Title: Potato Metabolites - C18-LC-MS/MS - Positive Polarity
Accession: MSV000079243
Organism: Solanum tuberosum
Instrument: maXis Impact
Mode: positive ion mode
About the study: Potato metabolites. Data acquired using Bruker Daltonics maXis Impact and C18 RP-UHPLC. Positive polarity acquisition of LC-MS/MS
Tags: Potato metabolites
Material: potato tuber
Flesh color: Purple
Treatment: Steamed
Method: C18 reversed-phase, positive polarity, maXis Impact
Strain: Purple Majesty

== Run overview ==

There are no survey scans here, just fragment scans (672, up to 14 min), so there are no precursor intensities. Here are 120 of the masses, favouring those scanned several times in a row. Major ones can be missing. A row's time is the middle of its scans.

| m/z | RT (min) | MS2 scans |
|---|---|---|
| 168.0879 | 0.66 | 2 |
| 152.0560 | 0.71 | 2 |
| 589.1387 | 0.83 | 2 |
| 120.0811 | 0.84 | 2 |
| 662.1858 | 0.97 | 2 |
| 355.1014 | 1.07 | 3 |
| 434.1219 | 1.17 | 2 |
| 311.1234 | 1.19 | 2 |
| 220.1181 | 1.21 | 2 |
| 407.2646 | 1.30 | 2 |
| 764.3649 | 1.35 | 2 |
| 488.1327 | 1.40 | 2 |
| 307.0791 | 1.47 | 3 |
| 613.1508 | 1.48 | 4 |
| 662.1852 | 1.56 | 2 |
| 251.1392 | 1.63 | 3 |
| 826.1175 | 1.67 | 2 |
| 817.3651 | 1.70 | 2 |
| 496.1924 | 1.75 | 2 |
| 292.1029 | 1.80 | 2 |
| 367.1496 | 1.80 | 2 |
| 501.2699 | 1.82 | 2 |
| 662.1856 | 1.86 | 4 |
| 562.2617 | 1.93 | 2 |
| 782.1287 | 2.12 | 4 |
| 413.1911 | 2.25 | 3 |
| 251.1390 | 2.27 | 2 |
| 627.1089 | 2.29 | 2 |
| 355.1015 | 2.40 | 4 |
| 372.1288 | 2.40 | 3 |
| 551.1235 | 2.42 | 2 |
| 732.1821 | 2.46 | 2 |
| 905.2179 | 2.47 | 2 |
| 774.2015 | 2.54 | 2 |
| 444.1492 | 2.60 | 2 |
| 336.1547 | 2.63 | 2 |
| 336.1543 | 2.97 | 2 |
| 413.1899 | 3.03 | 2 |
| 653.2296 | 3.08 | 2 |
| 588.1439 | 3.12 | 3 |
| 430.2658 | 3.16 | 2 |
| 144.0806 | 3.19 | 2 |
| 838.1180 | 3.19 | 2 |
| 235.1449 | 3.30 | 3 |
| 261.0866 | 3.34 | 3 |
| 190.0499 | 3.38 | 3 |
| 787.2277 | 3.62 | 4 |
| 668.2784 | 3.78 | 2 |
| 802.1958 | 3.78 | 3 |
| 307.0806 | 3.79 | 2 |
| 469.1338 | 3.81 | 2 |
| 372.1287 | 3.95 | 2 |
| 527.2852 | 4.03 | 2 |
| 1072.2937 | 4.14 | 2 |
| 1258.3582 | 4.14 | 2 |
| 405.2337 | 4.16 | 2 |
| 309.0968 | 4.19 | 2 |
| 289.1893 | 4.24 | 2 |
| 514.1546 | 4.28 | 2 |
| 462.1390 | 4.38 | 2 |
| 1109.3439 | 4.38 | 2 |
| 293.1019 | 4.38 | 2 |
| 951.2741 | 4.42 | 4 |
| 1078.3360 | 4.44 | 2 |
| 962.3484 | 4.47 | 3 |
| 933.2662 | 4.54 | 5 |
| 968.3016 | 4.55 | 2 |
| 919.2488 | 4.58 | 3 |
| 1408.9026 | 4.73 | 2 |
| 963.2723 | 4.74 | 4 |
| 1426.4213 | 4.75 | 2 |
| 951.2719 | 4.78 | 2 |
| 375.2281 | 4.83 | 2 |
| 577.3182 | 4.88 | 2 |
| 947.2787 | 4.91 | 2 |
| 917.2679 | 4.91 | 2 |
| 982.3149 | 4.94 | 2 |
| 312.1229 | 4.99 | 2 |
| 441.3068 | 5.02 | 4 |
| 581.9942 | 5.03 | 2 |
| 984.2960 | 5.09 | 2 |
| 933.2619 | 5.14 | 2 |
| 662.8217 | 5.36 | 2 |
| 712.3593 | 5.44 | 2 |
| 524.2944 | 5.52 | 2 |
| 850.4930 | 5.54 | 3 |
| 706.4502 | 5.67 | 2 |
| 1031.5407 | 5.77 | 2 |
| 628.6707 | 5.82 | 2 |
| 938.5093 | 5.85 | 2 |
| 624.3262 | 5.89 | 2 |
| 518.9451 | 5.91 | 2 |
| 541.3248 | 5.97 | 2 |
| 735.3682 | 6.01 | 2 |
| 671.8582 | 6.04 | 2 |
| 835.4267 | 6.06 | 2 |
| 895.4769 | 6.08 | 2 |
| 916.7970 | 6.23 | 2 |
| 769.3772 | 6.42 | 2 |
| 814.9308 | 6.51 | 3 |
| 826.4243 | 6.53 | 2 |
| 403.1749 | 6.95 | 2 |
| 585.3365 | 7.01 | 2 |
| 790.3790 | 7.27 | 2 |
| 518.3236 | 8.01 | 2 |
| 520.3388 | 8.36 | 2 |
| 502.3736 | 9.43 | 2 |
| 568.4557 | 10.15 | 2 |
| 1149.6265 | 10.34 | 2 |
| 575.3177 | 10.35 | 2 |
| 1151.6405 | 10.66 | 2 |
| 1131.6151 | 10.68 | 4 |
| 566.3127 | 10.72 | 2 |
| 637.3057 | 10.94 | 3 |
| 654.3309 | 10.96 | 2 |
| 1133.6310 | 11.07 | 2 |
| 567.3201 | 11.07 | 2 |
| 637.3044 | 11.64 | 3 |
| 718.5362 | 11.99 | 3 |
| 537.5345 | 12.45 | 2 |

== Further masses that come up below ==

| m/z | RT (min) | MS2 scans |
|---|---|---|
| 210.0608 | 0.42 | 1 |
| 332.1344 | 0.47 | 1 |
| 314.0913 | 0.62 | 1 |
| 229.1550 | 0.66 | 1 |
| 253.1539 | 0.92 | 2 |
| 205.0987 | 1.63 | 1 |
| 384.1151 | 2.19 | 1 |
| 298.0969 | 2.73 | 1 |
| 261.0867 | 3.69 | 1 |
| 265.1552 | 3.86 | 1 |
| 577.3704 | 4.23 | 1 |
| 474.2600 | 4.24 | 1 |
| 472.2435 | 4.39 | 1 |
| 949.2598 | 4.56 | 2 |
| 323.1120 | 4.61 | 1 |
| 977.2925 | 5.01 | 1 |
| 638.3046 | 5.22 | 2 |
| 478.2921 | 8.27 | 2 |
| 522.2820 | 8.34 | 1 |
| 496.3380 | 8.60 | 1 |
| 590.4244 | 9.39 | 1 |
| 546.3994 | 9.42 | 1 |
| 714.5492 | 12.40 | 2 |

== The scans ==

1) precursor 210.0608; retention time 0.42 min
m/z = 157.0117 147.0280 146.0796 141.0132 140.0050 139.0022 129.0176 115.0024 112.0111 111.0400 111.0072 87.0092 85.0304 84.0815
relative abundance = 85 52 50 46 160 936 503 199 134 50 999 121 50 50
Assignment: [M+NH4]+ of C6H8O7, probably Citric acid, O=C(O)CC(O)(CC(=O)O)C(=O)O.
Assigned peaks: 157.0117: C6H5O5+ loss of 2 H2O + NH3; 147.0280: C5H7O5+ loss of CH5NO2; 129.0176: C5H5O4+; 115.0024: C4H3O4+; 111.0072: C5H3O3+
Ranked candidates for C6H8O7 [M+NH4]+: Citric acid, O=C(O)CC(O)(CC(=O)O)C(=O)O, p=77%; not listed, p=23%

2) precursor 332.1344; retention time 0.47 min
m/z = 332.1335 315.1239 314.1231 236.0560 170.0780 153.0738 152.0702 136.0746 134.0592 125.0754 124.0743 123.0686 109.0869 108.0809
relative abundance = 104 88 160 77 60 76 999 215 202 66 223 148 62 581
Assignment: Tentatively Pyridoxine + O-Hex, Cc1ncc(COC2OC(CO)C(O)C(O)C2O)c(CO)c1O or a related isomer (C14H21NO8, [M+H]+). Likely class: Pyridines and derivatives.
Assigned peaks: 332.1335: C14H22NO8+ (precursor); 314.1231: C14H20NO7+ loss of H2O; 236.0560: C11H10NO5+; 152.0702: C8H10NO2+; 136.0746: C8H10NO+; 134.0592: C8H8NO+; 124.0743: C7H10NO+; 123.0686: C7H9NO+•; 108.0809: C7H10N+
Ranked candidates for C14H21NO8 [M+H]+: Pyridoxine + O-Hex, Cc1ncc(COC2OC(CO)C(O)C(O)C2O)c(CO)c1O, p=23%; Cc1ncc(COCC2OC(O)C(O)C(O)C2O)c(CO)c1O, p=6%; Cc1ncc(COC2(CO)OC(CO)C(O)C2O)c(CO)c1O, p=4%; not listed, p=67%

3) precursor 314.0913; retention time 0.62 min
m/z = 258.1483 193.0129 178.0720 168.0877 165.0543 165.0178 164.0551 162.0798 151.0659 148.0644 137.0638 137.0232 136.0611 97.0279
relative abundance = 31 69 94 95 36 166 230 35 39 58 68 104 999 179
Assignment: Level 3: C11H15N5O4S | [M+H]+ | 5'-Deoxy-5'-(methylsulfinyl)adenosine or isomer | C1(O)C(O)C(CS(C)=O)OC1n1cnc2c(N)ncnc21.
Assigned peaks: 178.0720: C7H8N5O+; 164.0551: C6H6N5O+; 97.0279: C5H5O2+

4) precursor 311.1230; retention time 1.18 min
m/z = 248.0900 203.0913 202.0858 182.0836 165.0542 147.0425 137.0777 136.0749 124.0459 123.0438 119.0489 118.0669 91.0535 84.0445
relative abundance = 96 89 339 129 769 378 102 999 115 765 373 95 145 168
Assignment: Formula C14H18N2O6, ion [M+H]+. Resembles Glutamyltyrosine (NC(CCC(O)=NC(Cc1ccc(O)cc1)C(=O)O)C(=O)O) but not peak for peak; possibly an isomer.
Assigned peaks: 248.0900: C13H14NO4+ loss of CH5NO2; 202.0858: C12H12NO2+; 182.0836: C12H10N2+•; 165.0542: C9H9O3+; 147.0425: C9H7O2+; 136.0749: C8H10NO+; 123.0438: C7H7O2+; 119.0489: C8H7O+; 91.0535: C7H7+; 84.0445: C4H6NO+

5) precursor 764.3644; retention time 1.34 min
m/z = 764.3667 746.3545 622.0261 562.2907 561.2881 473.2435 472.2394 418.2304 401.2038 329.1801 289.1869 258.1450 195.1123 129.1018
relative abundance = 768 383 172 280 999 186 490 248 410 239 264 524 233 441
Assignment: Tentatively CC(=O)NC1C(O)OC(CO)C(O)C1OC(C)C(=O)NC(C)C(=O)NC(CCC(=O)NC(CCCCN)C(=O)NC(C)C(=O)NC(C)C(=O)O)C(=O)O or a related isomer (C31H53N7O15, [M+H]+).
Assigned peaks: 764.3667: C31H54N7O15+ (precursor); 746.3545: C31H52N7O14+ loss of H2O; 289.1869: C12H25N4O4+; 195.1123: C10H15N2O2+; 129.1018: C6H13N2O+
Ranked candidates for C31H53N7O15 [M+H]+: CC(=O)NC1C(O)OC(CO)C(O)C1OC(C)C(=O)NC(C)C(=O)NC(CCC(=O)NC(CCCCN)C(=O)NC(C)C(=O)NC(C)C(=O)O)C(=O)O, p=43%; not listed, p=57%

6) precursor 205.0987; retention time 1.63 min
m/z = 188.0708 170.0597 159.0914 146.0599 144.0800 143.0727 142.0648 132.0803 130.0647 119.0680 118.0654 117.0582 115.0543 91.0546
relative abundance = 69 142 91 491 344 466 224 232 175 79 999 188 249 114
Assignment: Putatively Tryptophan (C11H12N2O2, [M+H]+): c1(CC(N)C(=O)O)c[nH]c2ccccc12.
Assigned peaks: 188.0708: C11H10NO2+ loss of NH3; 170.0597: C11H8NO+ loss of H2O + NH3; 159.0914: C10H11N2+ tryptophan immonium; 146.0599: C9H8NO+ loss of C2H5NO; 144.0800: C10H10N+ loss of CH3NO2; 143.0727: C10H9N+•; 142.0648: C10H8N+ loss of CH5NO2; 132.0803: C9H10N+ from *Cc1c[nH]c2ccccc12; 130.0647: C9H8N+ indolylmethyl (quinolinium); 118.0654: C8H8N+ from *c1c[nH]c2ccccc12; 117.0582: C8H7N+•; 115.0543: C9H7+ loss of C2H6N2O2; 91.0546: C7H7+

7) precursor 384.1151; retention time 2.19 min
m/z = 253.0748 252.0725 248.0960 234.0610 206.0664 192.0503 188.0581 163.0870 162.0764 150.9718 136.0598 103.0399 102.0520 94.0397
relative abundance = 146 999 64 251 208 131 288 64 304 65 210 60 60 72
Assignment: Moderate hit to S-N6-succinyladenosine, O=C(O)CC(Nc1ncnc2c1ncn2C1OC(CO)C(O)C1O)C(=O)O; C14H17N5O8 as [M+H]+. The formula is firmer than the structure.
Assigned peaks: 252.0725: C9H10N5O4+; 188.0581: C10H8N2O2+•; 136.0598: C4H10NO4+

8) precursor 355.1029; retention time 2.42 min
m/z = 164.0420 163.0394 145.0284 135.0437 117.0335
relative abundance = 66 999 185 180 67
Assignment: [M+H]+ of Chlorogenic Acid (C16H18O9); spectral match. c1c(C=CC(=O)OC2CC(O)(C(=O)O)CC(O)C2O)ccc(O)c1O The isomer Cryptochlorogenic acid (O=C(C=Cc1ccc(O)c(O)c1)OC1C(O)CC(O)(C(=O)O)CC1O) fits about as well.
Assigned peaks: 163.0394: C9H7O3+; 145.0284: C9H5O2+; 135.0437: C8H7O2+; 117.0335: C8H5O+

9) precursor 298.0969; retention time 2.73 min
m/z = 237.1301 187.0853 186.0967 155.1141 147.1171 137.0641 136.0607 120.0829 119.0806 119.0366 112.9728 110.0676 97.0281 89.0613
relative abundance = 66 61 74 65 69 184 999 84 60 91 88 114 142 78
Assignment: Tentatively 5'-methylthioadenosine, CSCC1OC(n2cnc3c(N)ncnc32)C(O)C1O (C11H15N5O3S, [M+H]+).
Assigned peaks: 186.0967: C6H12N5O2+; 136.0607: C5H6N5+; 119.0806: C4H11N2O2+; 97.0281: C5H5O2+
Ranked candidates for C11H15N5O3S [M+H]+: 5'-methylthioadenosine, CSCC1OC(n2cnc3c(N)ncnc32)C(O)C1O, p=56%; CSC1C(O)C(CO)OC1n1cnc2c(N)ncnc21, p=12%; CC1(n2cnc3c(N)ncnc32)OC(CO)C(O)C1S, p=4%; not listed, p=28%

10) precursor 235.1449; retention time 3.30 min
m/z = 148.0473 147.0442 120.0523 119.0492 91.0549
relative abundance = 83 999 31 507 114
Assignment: [M+H]+, C13H18N2O2, NCCCCNC(=O)C=Cc1ccc(O)cc1, Coumaroyl putrescin [level 2].
Assigned peaks: 147.0442: C9H7O2+ coumaroyl acylium; 119.0492: C8H7O+ from *C=Cc1ccc(O)cc1; 91.0549: C7H7+ benzyl/tropylium

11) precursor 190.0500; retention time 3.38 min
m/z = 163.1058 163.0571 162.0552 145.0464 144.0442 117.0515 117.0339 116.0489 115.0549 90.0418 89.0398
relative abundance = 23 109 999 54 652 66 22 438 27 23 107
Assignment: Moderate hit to Kynurenic acid, O=C(O)c1cc(O)c2ccccc2n1; C10H7NO3 as [M+H]+. The formula is firmer than the structure. Alternative with the same formula: 1-oxo-1,2-dihydroisoquinoline-3-carboxylic acid (O=C(O)c1cc2ccccc2c(=O)[nH]1).
Assigned peaks: 162.0552: C9H8NO2+ loss of CO; 144.0442: C9H6NO+ loss of CH2O2; 116.0489: C8H6N+ loss of C2H2O3

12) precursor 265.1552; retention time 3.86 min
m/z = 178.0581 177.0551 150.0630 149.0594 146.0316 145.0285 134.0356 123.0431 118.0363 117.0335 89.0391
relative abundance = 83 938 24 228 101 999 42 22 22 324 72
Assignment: Feruloylputrescine, C14H20N2O3, [M+H]+, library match (level 2). SMILES NCCCCNC(=O)C=Cc1ccc(O)c(OC)c1.
Assigned peaks: 177.0551: C10H9O3+ feruloyl acylium; 149.0594: C9H9O2+ from *C=Cc1ccc(O)c(OC)c1; 145.0285: C9H5O2+; 117.0335: C8H5O+; 89.0391: C7H5+

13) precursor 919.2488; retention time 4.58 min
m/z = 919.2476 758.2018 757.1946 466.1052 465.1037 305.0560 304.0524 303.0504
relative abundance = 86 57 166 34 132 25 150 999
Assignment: Tentatively Delphinidin-3-coumaroyl rutinoside-5-glucoside, CC1OC(OCC2OC(Oc3cc4c(OC5OC(CO)C(O)C(O)C5O)cc(O)cc4[o+]c3-c3cc(O)c(O)c(O)c3)C(O)C(O)C2O)C(O)C(O)C1OC(=O)C=Cc1ccc(O)cc1 or a related isomer (C42H47O23, [M]+).
Assigned peaks: 919.2476: C42H47O23+ (precursor); 757.1946: C36H37O18+; 465.1037: C21H21O12+; 303.0504: C15H11O7+

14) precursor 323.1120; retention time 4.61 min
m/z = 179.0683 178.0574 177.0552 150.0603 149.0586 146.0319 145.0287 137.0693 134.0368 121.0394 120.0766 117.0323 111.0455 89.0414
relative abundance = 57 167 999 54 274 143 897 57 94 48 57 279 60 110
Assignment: Tentatively COc1cc(C=CC(=O)OC2C(C)OC(O)C(O)C2O)ccc1O or a related isomer (C16H20O8, [M+H-H2O]+).
Assigned peaks: 177.0552: C10H9O3+; 149.0586: C9H9O2+; 145.0287: C9H5O2+; 117.0323: C8H5O+
Ranked candidates for C16H20O8 [M+H-H2O]+: COc1cc(C=CC(=O)OC2C(C)OC(O)C(O)C2O)ccc1O, p=40%; COc1cc(C=CC(=O)OC2C(O)C(C)OC(O)C2O)ccc1O, p=6%; COc1cc(C=CC(=O)OC2C(O)OC(C)C(O)C2O)ccc1O, p=6%; not listed, p=48%

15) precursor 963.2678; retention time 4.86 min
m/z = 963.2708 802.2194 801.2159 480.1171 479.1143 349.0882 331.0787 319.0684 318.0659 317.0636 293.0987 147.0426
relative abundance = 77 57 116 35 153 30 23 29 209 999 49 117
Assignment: Tentatively COc1cc(C=CC(=O)OC2C(C)OC(OCC3OC(Oc4cc5c(OC6OC(CO)C(O)C(O)C6O)cc(O)cc5[o+]c4-c4cc(O)c(O)c(OC)c4)C(O)C(O)C3O)C(O)C2O)ccc1O or a related isomer (C44H51O24, [M]+).
Assigned peaks: 963.2708: C44H51O24+ (precursor); 801.2159: C38H41O19+; 317.0636: C16H13O7+; 147.0426: C9H7O2+
Ranked candidates for C44H51O24 [M]+: COc1cc(C=CC(=O)OC2C(C)OC(OCC3OC(Oc4cc5c(OC6OC(CO)C(O)C(O)C6O)cc(O)cc5[o+]c4-c4cc(O)c(O)c(OC)c4)C(O)C(O)C3O)C(O)C2O)ccc1O, p=33%; COc1ccc(C=CC(=O)OC2C(C)OC(OCC3OC(Oc4cc5c(OC6OC(CO)C(O)C(O)C6O)cc(O)cc5[o+]c4-c4cc(O)c(O)c(OC)c4)C(O)C(O)C3O)C(O)C2O)cc1O, p=4%; COc1cc(C=CC(=O)OC2C(O)C(C)OC(OC3C(CO)OC(Oc4cc5c(OC6OC(CO)C(O)C(O)C6O)cc(O)cc5[o+]c4-c4cc(O)c(O)c(OC)c4)C(O)C3O)C2O)ccc1O, p=4%; not listed, p=59%

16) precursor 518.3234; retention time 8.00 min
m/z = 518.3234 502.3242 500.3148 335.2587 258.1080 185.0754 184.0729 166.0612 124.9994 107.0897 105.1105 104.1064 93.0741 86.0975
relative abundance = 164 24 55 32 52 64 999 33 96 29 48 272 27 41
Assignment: Fragments are those of a lysophosphatidylcholine. Mass fits LPC 18:3, C26H48NO7P, as [M+H]+.
Assigned peaks: 518.3234: C26H49NO7P+ (precursor); 500.3148: C26H47NO6P+ loss of H2O; 258.1080: C8H21NO6P+; 184.0729: C5H15NO4P+; 124.9994: C2H6O4P+; 104.1064: C5H14NO+

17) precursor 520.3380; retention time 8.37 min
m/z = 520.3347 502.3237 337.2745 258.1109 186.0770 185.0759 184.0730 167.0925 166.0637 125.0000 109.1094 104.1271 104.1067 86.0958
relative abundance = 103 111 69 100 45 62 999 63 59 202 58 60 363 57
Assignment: LPC 18:2, C26H50NO7P, [M+H]+; lysophosphatidylcholine by its class-specific fragments.
Assigned peaks: 520.3347: C26H51NO7P+ (precursor); 337.2745: C21H37O3+; 184.0730: C5H15NO4P+; 166.0637: C12H8N+; 125.0000: C2H6O4P+; 104.1067: C5H14NO+; 86.0958: C5H12N+

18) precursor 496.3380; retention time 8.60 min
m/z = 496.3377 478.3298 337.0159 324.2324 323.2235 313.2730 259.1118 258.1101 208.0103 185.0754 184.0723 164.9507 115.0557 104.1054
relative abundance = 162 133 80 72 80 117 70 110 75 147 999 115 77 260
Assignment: LPC 16:0, C24H50NO7P, [M+H]+; lysophosphatidylcholine by its class-specific fragments.
Assigned peaks: 496.3377: C24H51NO7P+ (precursor); 478.3298: C24H49NO6P+ loss of H2O; 313.2730: C19H37O3+; 184.0723: C5H15NO4P+

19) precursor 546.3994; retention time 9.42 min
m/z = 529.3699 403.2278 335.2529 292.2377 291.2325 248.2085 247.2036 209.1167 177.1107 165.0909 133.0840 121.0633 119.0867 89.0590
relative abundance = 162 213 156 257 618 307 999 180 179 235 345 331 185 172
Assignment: Tentatively CCCCCCCCCc1ccc(OCCOCCOCCOCCOCCOCCOCCO)cc1 (C29H52O8, [M+NH4]+).
Assigned peaks: 529.3699: C29H53O8+ loss of NH3; 291.2325: C19H31O2+; 247.2036: C17H27O+; 209.1167: C12H17O3+; 165.0909: C10H13O2+; 121.0633: C8H9O+
Ranked candidates for C29H52O8 [M+NH4]+: CCCCCCCCCc1ccc(OCCOCCOCCOCCOCCOCCOCCO)cc1, p=62%; CCCCCCC(C)(C)c1ccc(OCCOCCOCCOCCOCCOCCOCCO)cc1, p=9%; CCC(C)CCC(CC)c1ccc(OCCOCCOCCOCCOCCOCCOCCO)cc1, p=5%; CCCCCCCCCc1ccccc1OCCOCCOCCOCCOCCOCCOCCO, p=4%; not listed, p=20%

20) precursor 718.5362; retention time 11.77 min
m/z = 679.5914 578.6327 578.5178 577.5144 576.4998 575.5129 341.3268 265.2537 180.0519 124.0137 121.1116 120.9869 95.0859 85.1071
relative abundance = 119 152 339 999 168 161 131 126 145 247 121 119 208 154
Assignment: phosphatidylethanolamine; PE 34:1; C39H76NO8P; [M+H]+.
Assigned peaks: 577.5144: C37H69O4+; 576.4998: C36H66NO4+; 575.5129: C34H72O4P+; 265.2537: C18H33O+; 95.0859: C7H11+

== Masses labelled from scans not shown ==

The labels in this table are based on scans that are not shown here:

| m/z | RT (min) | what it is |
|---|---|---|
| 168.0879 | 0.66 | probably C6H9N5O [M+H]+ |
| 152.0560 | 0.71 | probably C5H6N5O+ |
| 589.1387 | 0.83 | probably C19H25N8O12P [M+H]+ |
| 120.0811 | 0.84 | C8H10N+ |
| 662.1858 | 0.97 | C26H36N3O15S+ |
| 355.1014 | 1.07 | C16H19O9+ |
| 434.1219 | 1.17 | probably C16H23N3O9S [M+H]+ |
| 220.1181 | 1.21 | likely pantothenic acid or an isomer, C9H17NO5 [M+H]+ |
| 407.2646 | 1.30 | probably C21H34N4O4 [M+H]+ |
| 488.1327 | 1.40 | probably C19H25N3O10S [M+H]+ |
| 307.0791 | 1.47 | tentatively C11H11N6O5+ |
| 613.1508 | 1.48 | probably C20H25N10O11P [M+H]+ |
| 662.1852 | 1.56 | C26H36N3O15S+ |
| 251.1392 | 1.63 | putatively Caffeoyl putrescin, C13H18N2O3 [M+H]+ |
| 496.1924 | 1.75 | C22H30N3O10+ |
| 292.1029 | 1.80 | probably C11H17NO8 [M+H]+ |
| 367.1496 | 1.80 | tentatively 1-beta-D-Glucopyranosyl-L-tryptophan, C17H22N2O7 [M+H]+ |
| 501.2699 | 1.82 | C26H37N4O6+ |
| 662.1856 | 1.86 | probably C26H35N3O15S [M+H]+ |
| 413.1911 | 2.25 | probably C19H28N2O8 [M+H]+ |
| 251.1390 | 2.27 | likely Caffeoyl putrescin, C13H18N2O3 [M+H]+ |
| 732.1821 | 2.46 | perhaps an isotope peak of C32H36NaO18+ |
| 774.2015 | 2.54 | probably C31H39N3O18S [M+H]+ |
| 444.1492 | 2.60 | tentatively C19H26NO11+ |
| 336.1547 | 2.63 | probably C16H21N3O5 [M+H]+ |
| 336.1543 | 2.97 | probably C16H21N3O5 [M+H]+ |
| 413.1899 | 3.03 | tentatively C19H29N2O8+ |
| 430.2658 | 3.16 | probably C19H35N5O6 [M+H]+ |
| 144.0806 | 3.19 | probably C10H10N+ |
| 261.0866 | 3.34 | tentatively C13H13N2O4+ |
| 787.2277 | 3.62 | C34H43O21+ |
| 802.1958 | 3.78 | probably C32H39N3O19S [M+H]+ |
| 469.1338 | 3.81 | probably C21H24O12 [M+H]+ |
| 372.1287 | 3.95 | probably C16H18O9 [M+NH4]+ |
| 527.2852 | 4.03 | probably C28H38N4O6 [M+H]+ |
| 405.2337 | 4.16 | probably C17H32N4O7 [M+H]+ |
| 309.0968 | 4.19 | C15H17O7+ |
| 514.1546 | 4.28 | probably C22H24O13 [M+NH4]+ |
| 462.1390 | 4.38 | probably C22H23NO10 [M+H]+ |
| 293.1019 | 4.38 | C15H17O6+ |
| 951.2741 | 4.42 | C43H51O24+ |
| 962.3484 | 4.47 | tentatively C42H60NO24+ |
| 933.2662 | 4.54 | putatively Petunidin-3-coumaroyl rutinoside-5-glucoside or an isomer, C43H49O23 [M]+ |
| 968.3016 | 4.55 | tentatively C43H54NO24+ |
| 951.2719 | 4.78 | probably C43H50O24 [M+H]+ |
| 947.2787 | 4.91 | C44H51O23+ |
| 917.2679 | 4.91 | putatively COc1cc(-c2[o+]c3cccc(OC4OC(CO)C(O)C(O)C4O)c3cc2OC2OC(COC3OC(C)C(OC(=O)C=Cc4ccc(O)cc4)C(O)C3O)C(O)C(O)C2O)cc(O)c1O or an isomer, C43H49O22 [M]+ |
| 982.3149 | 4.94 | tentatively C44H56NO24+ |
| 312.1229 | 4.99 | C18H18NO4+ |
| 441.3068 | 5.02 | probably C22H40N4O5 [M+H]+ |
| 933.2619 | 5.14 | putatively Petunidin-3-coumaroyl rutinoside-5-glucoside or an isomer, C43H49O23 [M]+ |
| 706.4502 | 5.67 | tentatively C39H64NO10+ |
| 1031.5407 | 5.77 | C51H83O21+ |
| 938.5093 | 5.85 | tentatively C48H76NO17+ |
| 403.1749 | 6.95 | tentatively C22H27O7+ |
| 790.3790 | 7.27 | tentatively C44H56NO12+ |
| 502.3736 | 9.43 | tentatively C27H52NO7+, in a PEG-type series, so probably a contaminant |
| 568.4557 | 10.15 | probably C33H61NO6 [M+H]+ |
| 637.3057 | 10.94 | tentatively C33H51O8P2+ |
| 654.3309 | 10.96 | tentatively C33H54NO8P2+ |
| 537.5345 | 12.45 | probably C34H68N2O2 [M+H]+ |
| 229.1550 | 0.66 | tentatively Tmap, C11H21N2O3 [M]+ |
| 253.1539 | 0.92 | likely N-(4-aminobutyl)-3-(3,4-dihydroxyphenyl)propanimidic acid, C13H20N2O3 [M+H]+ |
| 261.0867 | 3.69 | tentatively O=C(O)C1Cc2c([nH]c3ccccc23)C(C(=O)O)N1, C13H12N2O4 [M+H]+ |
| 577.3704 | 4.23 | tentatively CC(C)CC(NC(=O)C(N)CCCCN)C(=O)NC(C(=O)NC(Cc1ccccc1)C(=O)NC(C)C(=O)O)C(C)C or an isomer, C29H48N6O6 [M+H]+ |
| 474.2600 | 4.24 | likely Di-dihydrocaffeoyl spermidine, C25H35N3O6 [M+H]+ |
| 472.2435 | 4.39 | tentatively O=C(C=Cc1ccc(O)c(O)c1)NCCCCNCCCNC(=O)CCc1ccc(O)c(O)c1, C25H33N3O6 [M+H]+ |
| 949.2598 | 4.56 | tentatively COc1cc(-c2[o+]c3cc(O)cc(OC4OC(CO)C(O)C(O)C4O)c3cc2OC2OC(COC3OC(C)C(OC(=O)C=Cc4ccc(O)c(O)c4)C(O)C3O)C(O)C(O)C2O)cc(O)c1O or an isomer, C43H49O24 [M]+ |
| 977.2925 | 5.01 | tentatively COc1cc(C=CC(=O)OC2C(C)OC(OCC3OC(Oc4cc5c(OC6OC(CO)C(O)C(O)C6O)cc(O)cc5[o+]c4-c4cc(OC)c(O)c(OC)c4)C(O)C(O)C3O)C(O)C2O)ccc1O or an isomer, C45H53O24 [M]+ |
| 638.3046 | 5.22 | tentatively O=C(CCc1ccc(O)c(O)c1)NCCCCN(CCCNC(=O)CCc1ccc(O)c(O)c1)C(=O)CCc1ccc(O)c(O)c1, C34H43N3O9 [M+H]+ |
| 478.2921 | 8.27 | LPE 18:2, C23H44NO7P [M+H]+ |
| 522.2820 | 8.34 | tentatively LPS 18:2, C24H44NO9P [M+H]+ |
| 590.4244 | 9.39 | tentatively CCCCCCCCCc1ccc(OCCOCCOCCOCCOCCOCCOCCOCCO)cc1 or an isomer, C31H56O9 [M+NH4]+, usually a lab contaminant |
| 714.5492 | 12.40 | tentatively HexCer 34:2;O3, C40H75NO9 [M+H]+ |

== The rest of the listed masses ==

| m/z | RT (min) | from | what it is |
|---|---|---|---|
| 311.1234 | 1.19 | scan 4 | tentatively Glutamyltyrosine or an isomer, C14H18N2O6 [M+H]+ |
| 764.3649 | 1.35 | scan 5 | tentatively CC(=O)NC1C(O)OC(CO)C(O)C1OC(C)C(=O)NC(C)C(=O)NC(CCC(=O)NC(CCCCN)C(=O)NC(C)C(=O)NC(C)C(=O)O)C(=O)O or an isomer, C31H53N7O15 [M+H]+ |
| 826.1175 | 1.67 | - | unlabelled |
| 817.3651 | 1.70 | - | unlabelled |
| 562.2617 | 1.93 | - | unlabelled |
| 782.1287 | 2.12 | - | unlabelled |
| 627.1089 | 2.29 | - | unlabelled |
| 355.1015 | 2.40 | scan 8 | putatively Chlorogenic Acid or an isomer, C16H18O9 [M+H]+ |
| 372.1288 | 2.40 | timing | probably [M+NH4]+ of the molecule that gives 355.1015 (putatively Chlorogenic Acid or an isomer) |
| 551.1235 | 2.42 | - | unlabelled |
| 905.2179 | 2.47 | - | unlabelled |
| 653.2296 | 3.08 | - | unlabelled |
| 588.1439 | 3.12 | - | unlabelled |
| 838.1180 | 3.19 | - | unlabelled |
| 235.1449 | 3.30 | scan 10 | putatively Coumaroyl putrescin, C13H18N2O2 [M+H]+ |
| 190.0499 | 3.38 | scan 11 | tentatively Kynurenic acid or an isomer, C10H7NO3 [M+H]+ |
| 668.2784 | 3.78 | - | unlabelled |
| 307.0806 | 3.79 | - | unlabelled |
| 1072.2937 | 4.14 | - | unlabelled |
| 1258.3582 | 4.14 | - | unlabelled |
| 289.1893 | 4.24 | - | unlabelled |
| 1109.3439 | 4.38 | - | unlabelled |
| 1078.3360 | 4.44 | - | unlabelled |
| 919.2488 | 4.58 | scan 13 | tentatively Delphinidin-3-coumaroyl rutinoside-5-glucoside or an isomer, C42H47O23 [M]+ |
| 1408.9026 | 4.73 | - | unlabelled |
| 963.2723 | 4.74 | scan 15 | tentatively COc1cc(C=CC(=O)OC2C(C)OC(OCC3OC(Oc4cc5c(OC6OC(CO)C(O)C(O)C6O)cc(O)cc5[o+]c4-c4cc(O)c(O)c(OC)c4)C(O)C(O)C3O)C(O)C2O)ccc1O or an isomer, C44H51O24 [M]+ |
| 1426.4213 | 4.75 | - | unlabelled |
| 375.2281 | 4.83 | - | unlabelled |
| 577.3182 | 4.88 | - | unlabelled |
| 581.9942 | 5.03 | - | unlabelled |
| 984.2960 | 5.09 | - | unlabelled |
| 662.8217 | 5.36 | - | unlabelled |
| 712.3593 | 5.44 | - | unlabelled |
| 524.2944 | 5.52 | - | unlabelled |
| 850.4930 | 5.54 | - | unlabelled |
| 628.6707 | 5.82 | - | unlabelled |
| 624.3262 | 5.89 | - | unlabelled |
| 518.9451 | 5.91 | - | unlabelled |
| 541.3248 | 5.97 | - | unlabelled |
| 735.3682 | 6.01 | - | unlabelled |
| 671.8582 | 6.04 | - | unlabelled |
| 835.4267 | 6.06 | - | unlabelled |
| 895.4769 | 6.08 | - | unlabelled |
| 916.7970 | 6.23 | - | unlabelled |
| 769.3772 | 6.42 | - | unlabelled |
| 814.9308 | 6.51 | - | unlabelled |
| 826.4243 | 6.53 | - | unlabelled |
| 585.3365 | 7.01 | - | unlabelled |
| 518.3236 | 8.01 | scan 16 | LPC 18:3, C26H48NO7P [M+H]+ |
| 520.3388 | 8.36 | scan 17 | LPC 18:2, C26H50NO7P [M+H]+ |
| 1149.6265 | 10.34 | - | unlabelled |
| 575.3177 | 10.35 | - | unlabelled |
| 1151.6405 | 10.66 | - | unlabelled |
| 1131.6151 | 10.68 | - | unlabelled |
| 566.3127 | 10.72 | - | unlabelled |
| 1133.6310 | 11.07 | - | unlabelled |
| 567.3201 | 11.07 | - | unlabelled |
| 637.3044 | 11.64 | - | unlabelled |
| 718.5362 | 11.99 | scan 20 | PE 34:1, C39H76NO8P [M+H]+ |
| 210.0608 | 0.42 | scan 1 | likely Citric acid, C6H8O7 [M+NH4]+ |
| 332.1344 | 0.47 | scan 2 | tentatively Pyridoxine + O-Hex or an isomer, C14H21NO8 [M+H]+ |
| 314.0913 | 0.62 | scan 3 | tentatively 5'-Deoxy-5'-(methylsulfinyl)adenosine or an isomer, C11H15N5O4S [M+H]+ |
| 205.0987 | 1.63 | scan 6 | putatively Tryptophan, C11H12N2O2 [M+H]+ |
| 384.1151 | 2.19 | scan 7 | tentatively S-N6-succinyladenosine or an isomer, C14H17N5O8 [M+H]+ |
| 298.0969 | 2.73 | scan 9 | tentatively 5'-methylthioadenosine, C11H15N5O3S [M+H]+ |
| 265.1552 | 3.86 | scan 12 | putatively Feruloylputrescine, C14H20N2O3 [M+H]+ |
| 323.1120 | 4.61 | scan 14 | tentatively COc1cc(C=CC(=O)OC2C(C)OC(O)C(O)C2O)ccc1O or an isomer, C16H20O8 [M+H-H2O]+ |
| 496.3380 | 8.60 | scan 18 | LPC 16:0, C24H50NO7P [M+H]+ |
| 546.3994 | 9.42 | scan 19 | tentatively CCCCCCCCCc1ccc(OCCOCCOCCOCCOCCOCCOCCO)cc1, C29H52O8 [M+NH4]+, usually a lab contaminant |

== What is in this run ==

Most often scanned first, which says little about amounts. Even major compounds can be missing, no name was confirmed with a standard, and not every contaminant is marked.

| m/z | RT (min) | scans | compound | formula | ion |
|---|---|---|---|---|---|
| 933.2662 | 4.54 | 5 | putatively Petunidin-3-coumaroyl rutinoside-5-glucoside or an isomer | C43H49O23 | [M]+ |
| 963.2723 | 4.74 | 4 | tentatively COc1cc(C=CC(=O)OC2C(C)OC(OCC3OC(Oc4cc5c(OC6OC(CO)C(O)C(O)C6O)cc(O)cc5[o+]c4-c4cc(O)c(O)c(OC)c4)C(O)C(O)C3O)C(O)C2O)ccc1O or an isomer | C44H51O24 | [M]+ |
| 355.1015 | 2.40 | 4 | putatively Chlorogenic Acid or an isomer | C16H18O9 | [M+H]+ |
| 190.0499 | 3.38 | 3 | tentatively Kynurenic acid or an isomer | C10H7NO3 | [M+H]+ |
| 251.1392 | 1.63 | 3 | putatively Caffeoyl putrescin | C13H18N2O3 | [M+H]+ |
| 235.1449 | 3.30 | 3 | putatively Coumaroyl putrescin | C13H18N2O2 | [M+H]+ |
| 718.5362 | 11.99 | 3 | PE 34:1 | C39H76NO8P | [M+H]+ |
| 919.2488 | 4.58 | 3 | tentatively Delphinidin-3-coumaroyl rutinoside-5-glucoside or an isomer | C42H47O23 | [M]+ |
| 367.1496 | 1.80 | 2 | tentatively 1-beta-D-Glucopyranosyl-L-tryptophan | C17H22N2O7 | [M+H]+ |
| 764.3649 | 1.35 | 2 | tentatively CC(=O)NC1C(O)OC(CO)C(O)C1OC(C)C(=O)NC(C)C(=O)NC(CCC(=O)NC(CCCCN)C(=O)NC(C)C(=O)NC(C)C(=O)O)C(=O)O or an isomer | C31H53N7O15 | [M+H]+ |
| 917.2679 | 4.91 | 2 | putatively COc1cc(-c2[o+]c3cccc(OC4OC(CO)C(O)C(O)C4O)c3cc2OC2OC(COC3OC(C)C(OC(=O)C=Cc4ccc(O)cc4)C(O)C3O)C(O)C(O)C2O)cc(O)c1O or an isomer | C43H49O22 | [M]+ |
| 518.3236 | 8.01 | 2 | LPC 18:3 | C26H48NO7P | [M+H]+ |
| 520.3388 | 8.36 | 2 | LPC 18:2 | C26H50NO7P | [M+H]+ |
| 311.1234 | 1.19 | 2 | tentatively Glutamyltyrosine or an isomer | C14H18N2O6 | [M+H]+ |
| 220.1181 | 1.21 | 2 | likely pantothenic acid or an isomer | C9H17NO5 | [M+H]+ |
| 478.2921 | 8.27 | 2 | LPE 18:2 | C23H44NO7P | [M+H]+ |
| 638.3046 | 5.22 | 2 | tentatively O=C(CCc1ccc(O)c(O)c1)NCCCCN(CCCNC(=O)CCc1ccc(O)c(O)c1)C(=O)CCc1ccc(O)c(O)c1 | C34H43N3O9 | [M+H]+ |
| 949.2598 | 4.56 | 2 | tentatively COc1cc(-c2[o+]c3cc(O)cc(OC4OC(CO)C(O)C(O)C4O)c3cc2OC2OC(COC3OC(C)C(OC(=O)C=Cc4ccc(O)c(O)c4)C(O)C3O)C(O)C(O)C2O)cc(O)c1O or an isomer | C43H49O24 | [M]+ |
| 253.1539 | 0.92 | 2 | likely N-(4-aminobutyl)-3-(3,4-dihydroxyphenyl)propanimidic acid | C13H20N2O3 | [M+H]+ |
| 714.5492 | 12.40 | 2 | tentatively HexCer 34:2;O3 | C40H75NO9 | [M+H]+ |
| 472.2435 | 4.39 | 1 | tentatively O=C(C=Cc1ccc(O)c(O)c1)NCCCCNCCCNC(=O)CCc1ccc(O)c(O)c1 | C25H33N3O6 | [M+H]+ |
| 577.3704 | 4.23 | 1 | tentatively CC(C)CC(NC(=O)C(N)CCCCN)C(=O)NC(C(=O)NC(Cc1ccccc1)C(=O)NC(C)C(=O)O)C(C)C or an isomer | C29H48N6O6 | [M+H]+ |
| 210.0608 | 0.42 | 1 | likely Citric acid | C6H8O7 | [M+NH4]+ |
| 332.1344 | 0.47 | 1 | tentatively Pyridoxine + O-Hex or an isomer | C14H21NO8 | [M+H]+ |
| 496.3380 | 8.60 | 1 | LPC 16:0 | C24H50NO7P | [M+H]+ |
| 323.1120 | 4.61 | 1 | tentatively COc1cc(C=CC(=O)OC2C(C)OC(O)C(O)C2O)ccc1O or an isomer | C16H20O8 | [M+H-H2O]+ |
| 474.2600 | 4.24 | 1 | likely Di-dihydrocaffeoyl spermidine | C25H35N3O6 | [M+H]+ |
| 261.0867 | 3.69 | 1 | tentatively O=C(O)C1Cc2c([nH]c3ccccc23)C(C(=O)O)N1 | C13H12N2O4 | [M+H]+ |
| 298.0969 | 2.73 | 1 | tentatively 5'-methylthioadenosine | C11H15N5O3S | [M+H]+ |
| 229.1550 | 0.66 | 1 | tentatively Tmap | C11H21N2O3 | [M]+ |
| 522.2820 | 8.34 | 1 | tentatively LPS 18:2 | C24H44NO9P | [M+H]+ |
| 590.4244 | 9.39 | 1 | tentatively CCCCCCCCCc1ccc(OCCOCCOCCOCCOCCOCCOCCOCCO)cc1 or an isomer, usually a lab contaminant | C31H56O9 | [M+NH4]+ |
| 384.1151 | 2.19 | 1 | tentatively S-N6-succinyladenosine or an isomer | C14H17N5O8 | [M+H]+ |
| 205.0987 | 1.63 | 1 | putatively Tryptophan | C11H12N2O2 | [M+H]+ |
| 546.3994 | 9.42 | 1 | tentatively CCCCCCCCCc1ccc(OCCOCCOCCOCCOCCOCCOCCO)cc1, usually a lab contaminant | C29H52O8 | [M+NH4]+ |
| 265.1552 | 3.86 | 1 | putatively Feruloylputrescine | C14H20N2O3 | [M+H]+ |
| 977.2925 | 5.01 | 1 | tentatively COc1cc(C=CC(=O)OC2C(C)OC(OCC3OC(Oc4cc5c(OC6OC(CO)C(O)C(O)C6O)cc(O)cc5[o+]c4-c4cc(OC)c(O)c(OC)c4)C(O)C(O)C3O)C(O)C2O)ccc1O or an isomer | C45H53O24 | [M]+ |
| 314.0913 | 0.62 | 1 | tentatively 5'-Deoxy-5'-(methylsulfinyl)adenosine or an isomer | C11H15N5O4S | [M+H]+ |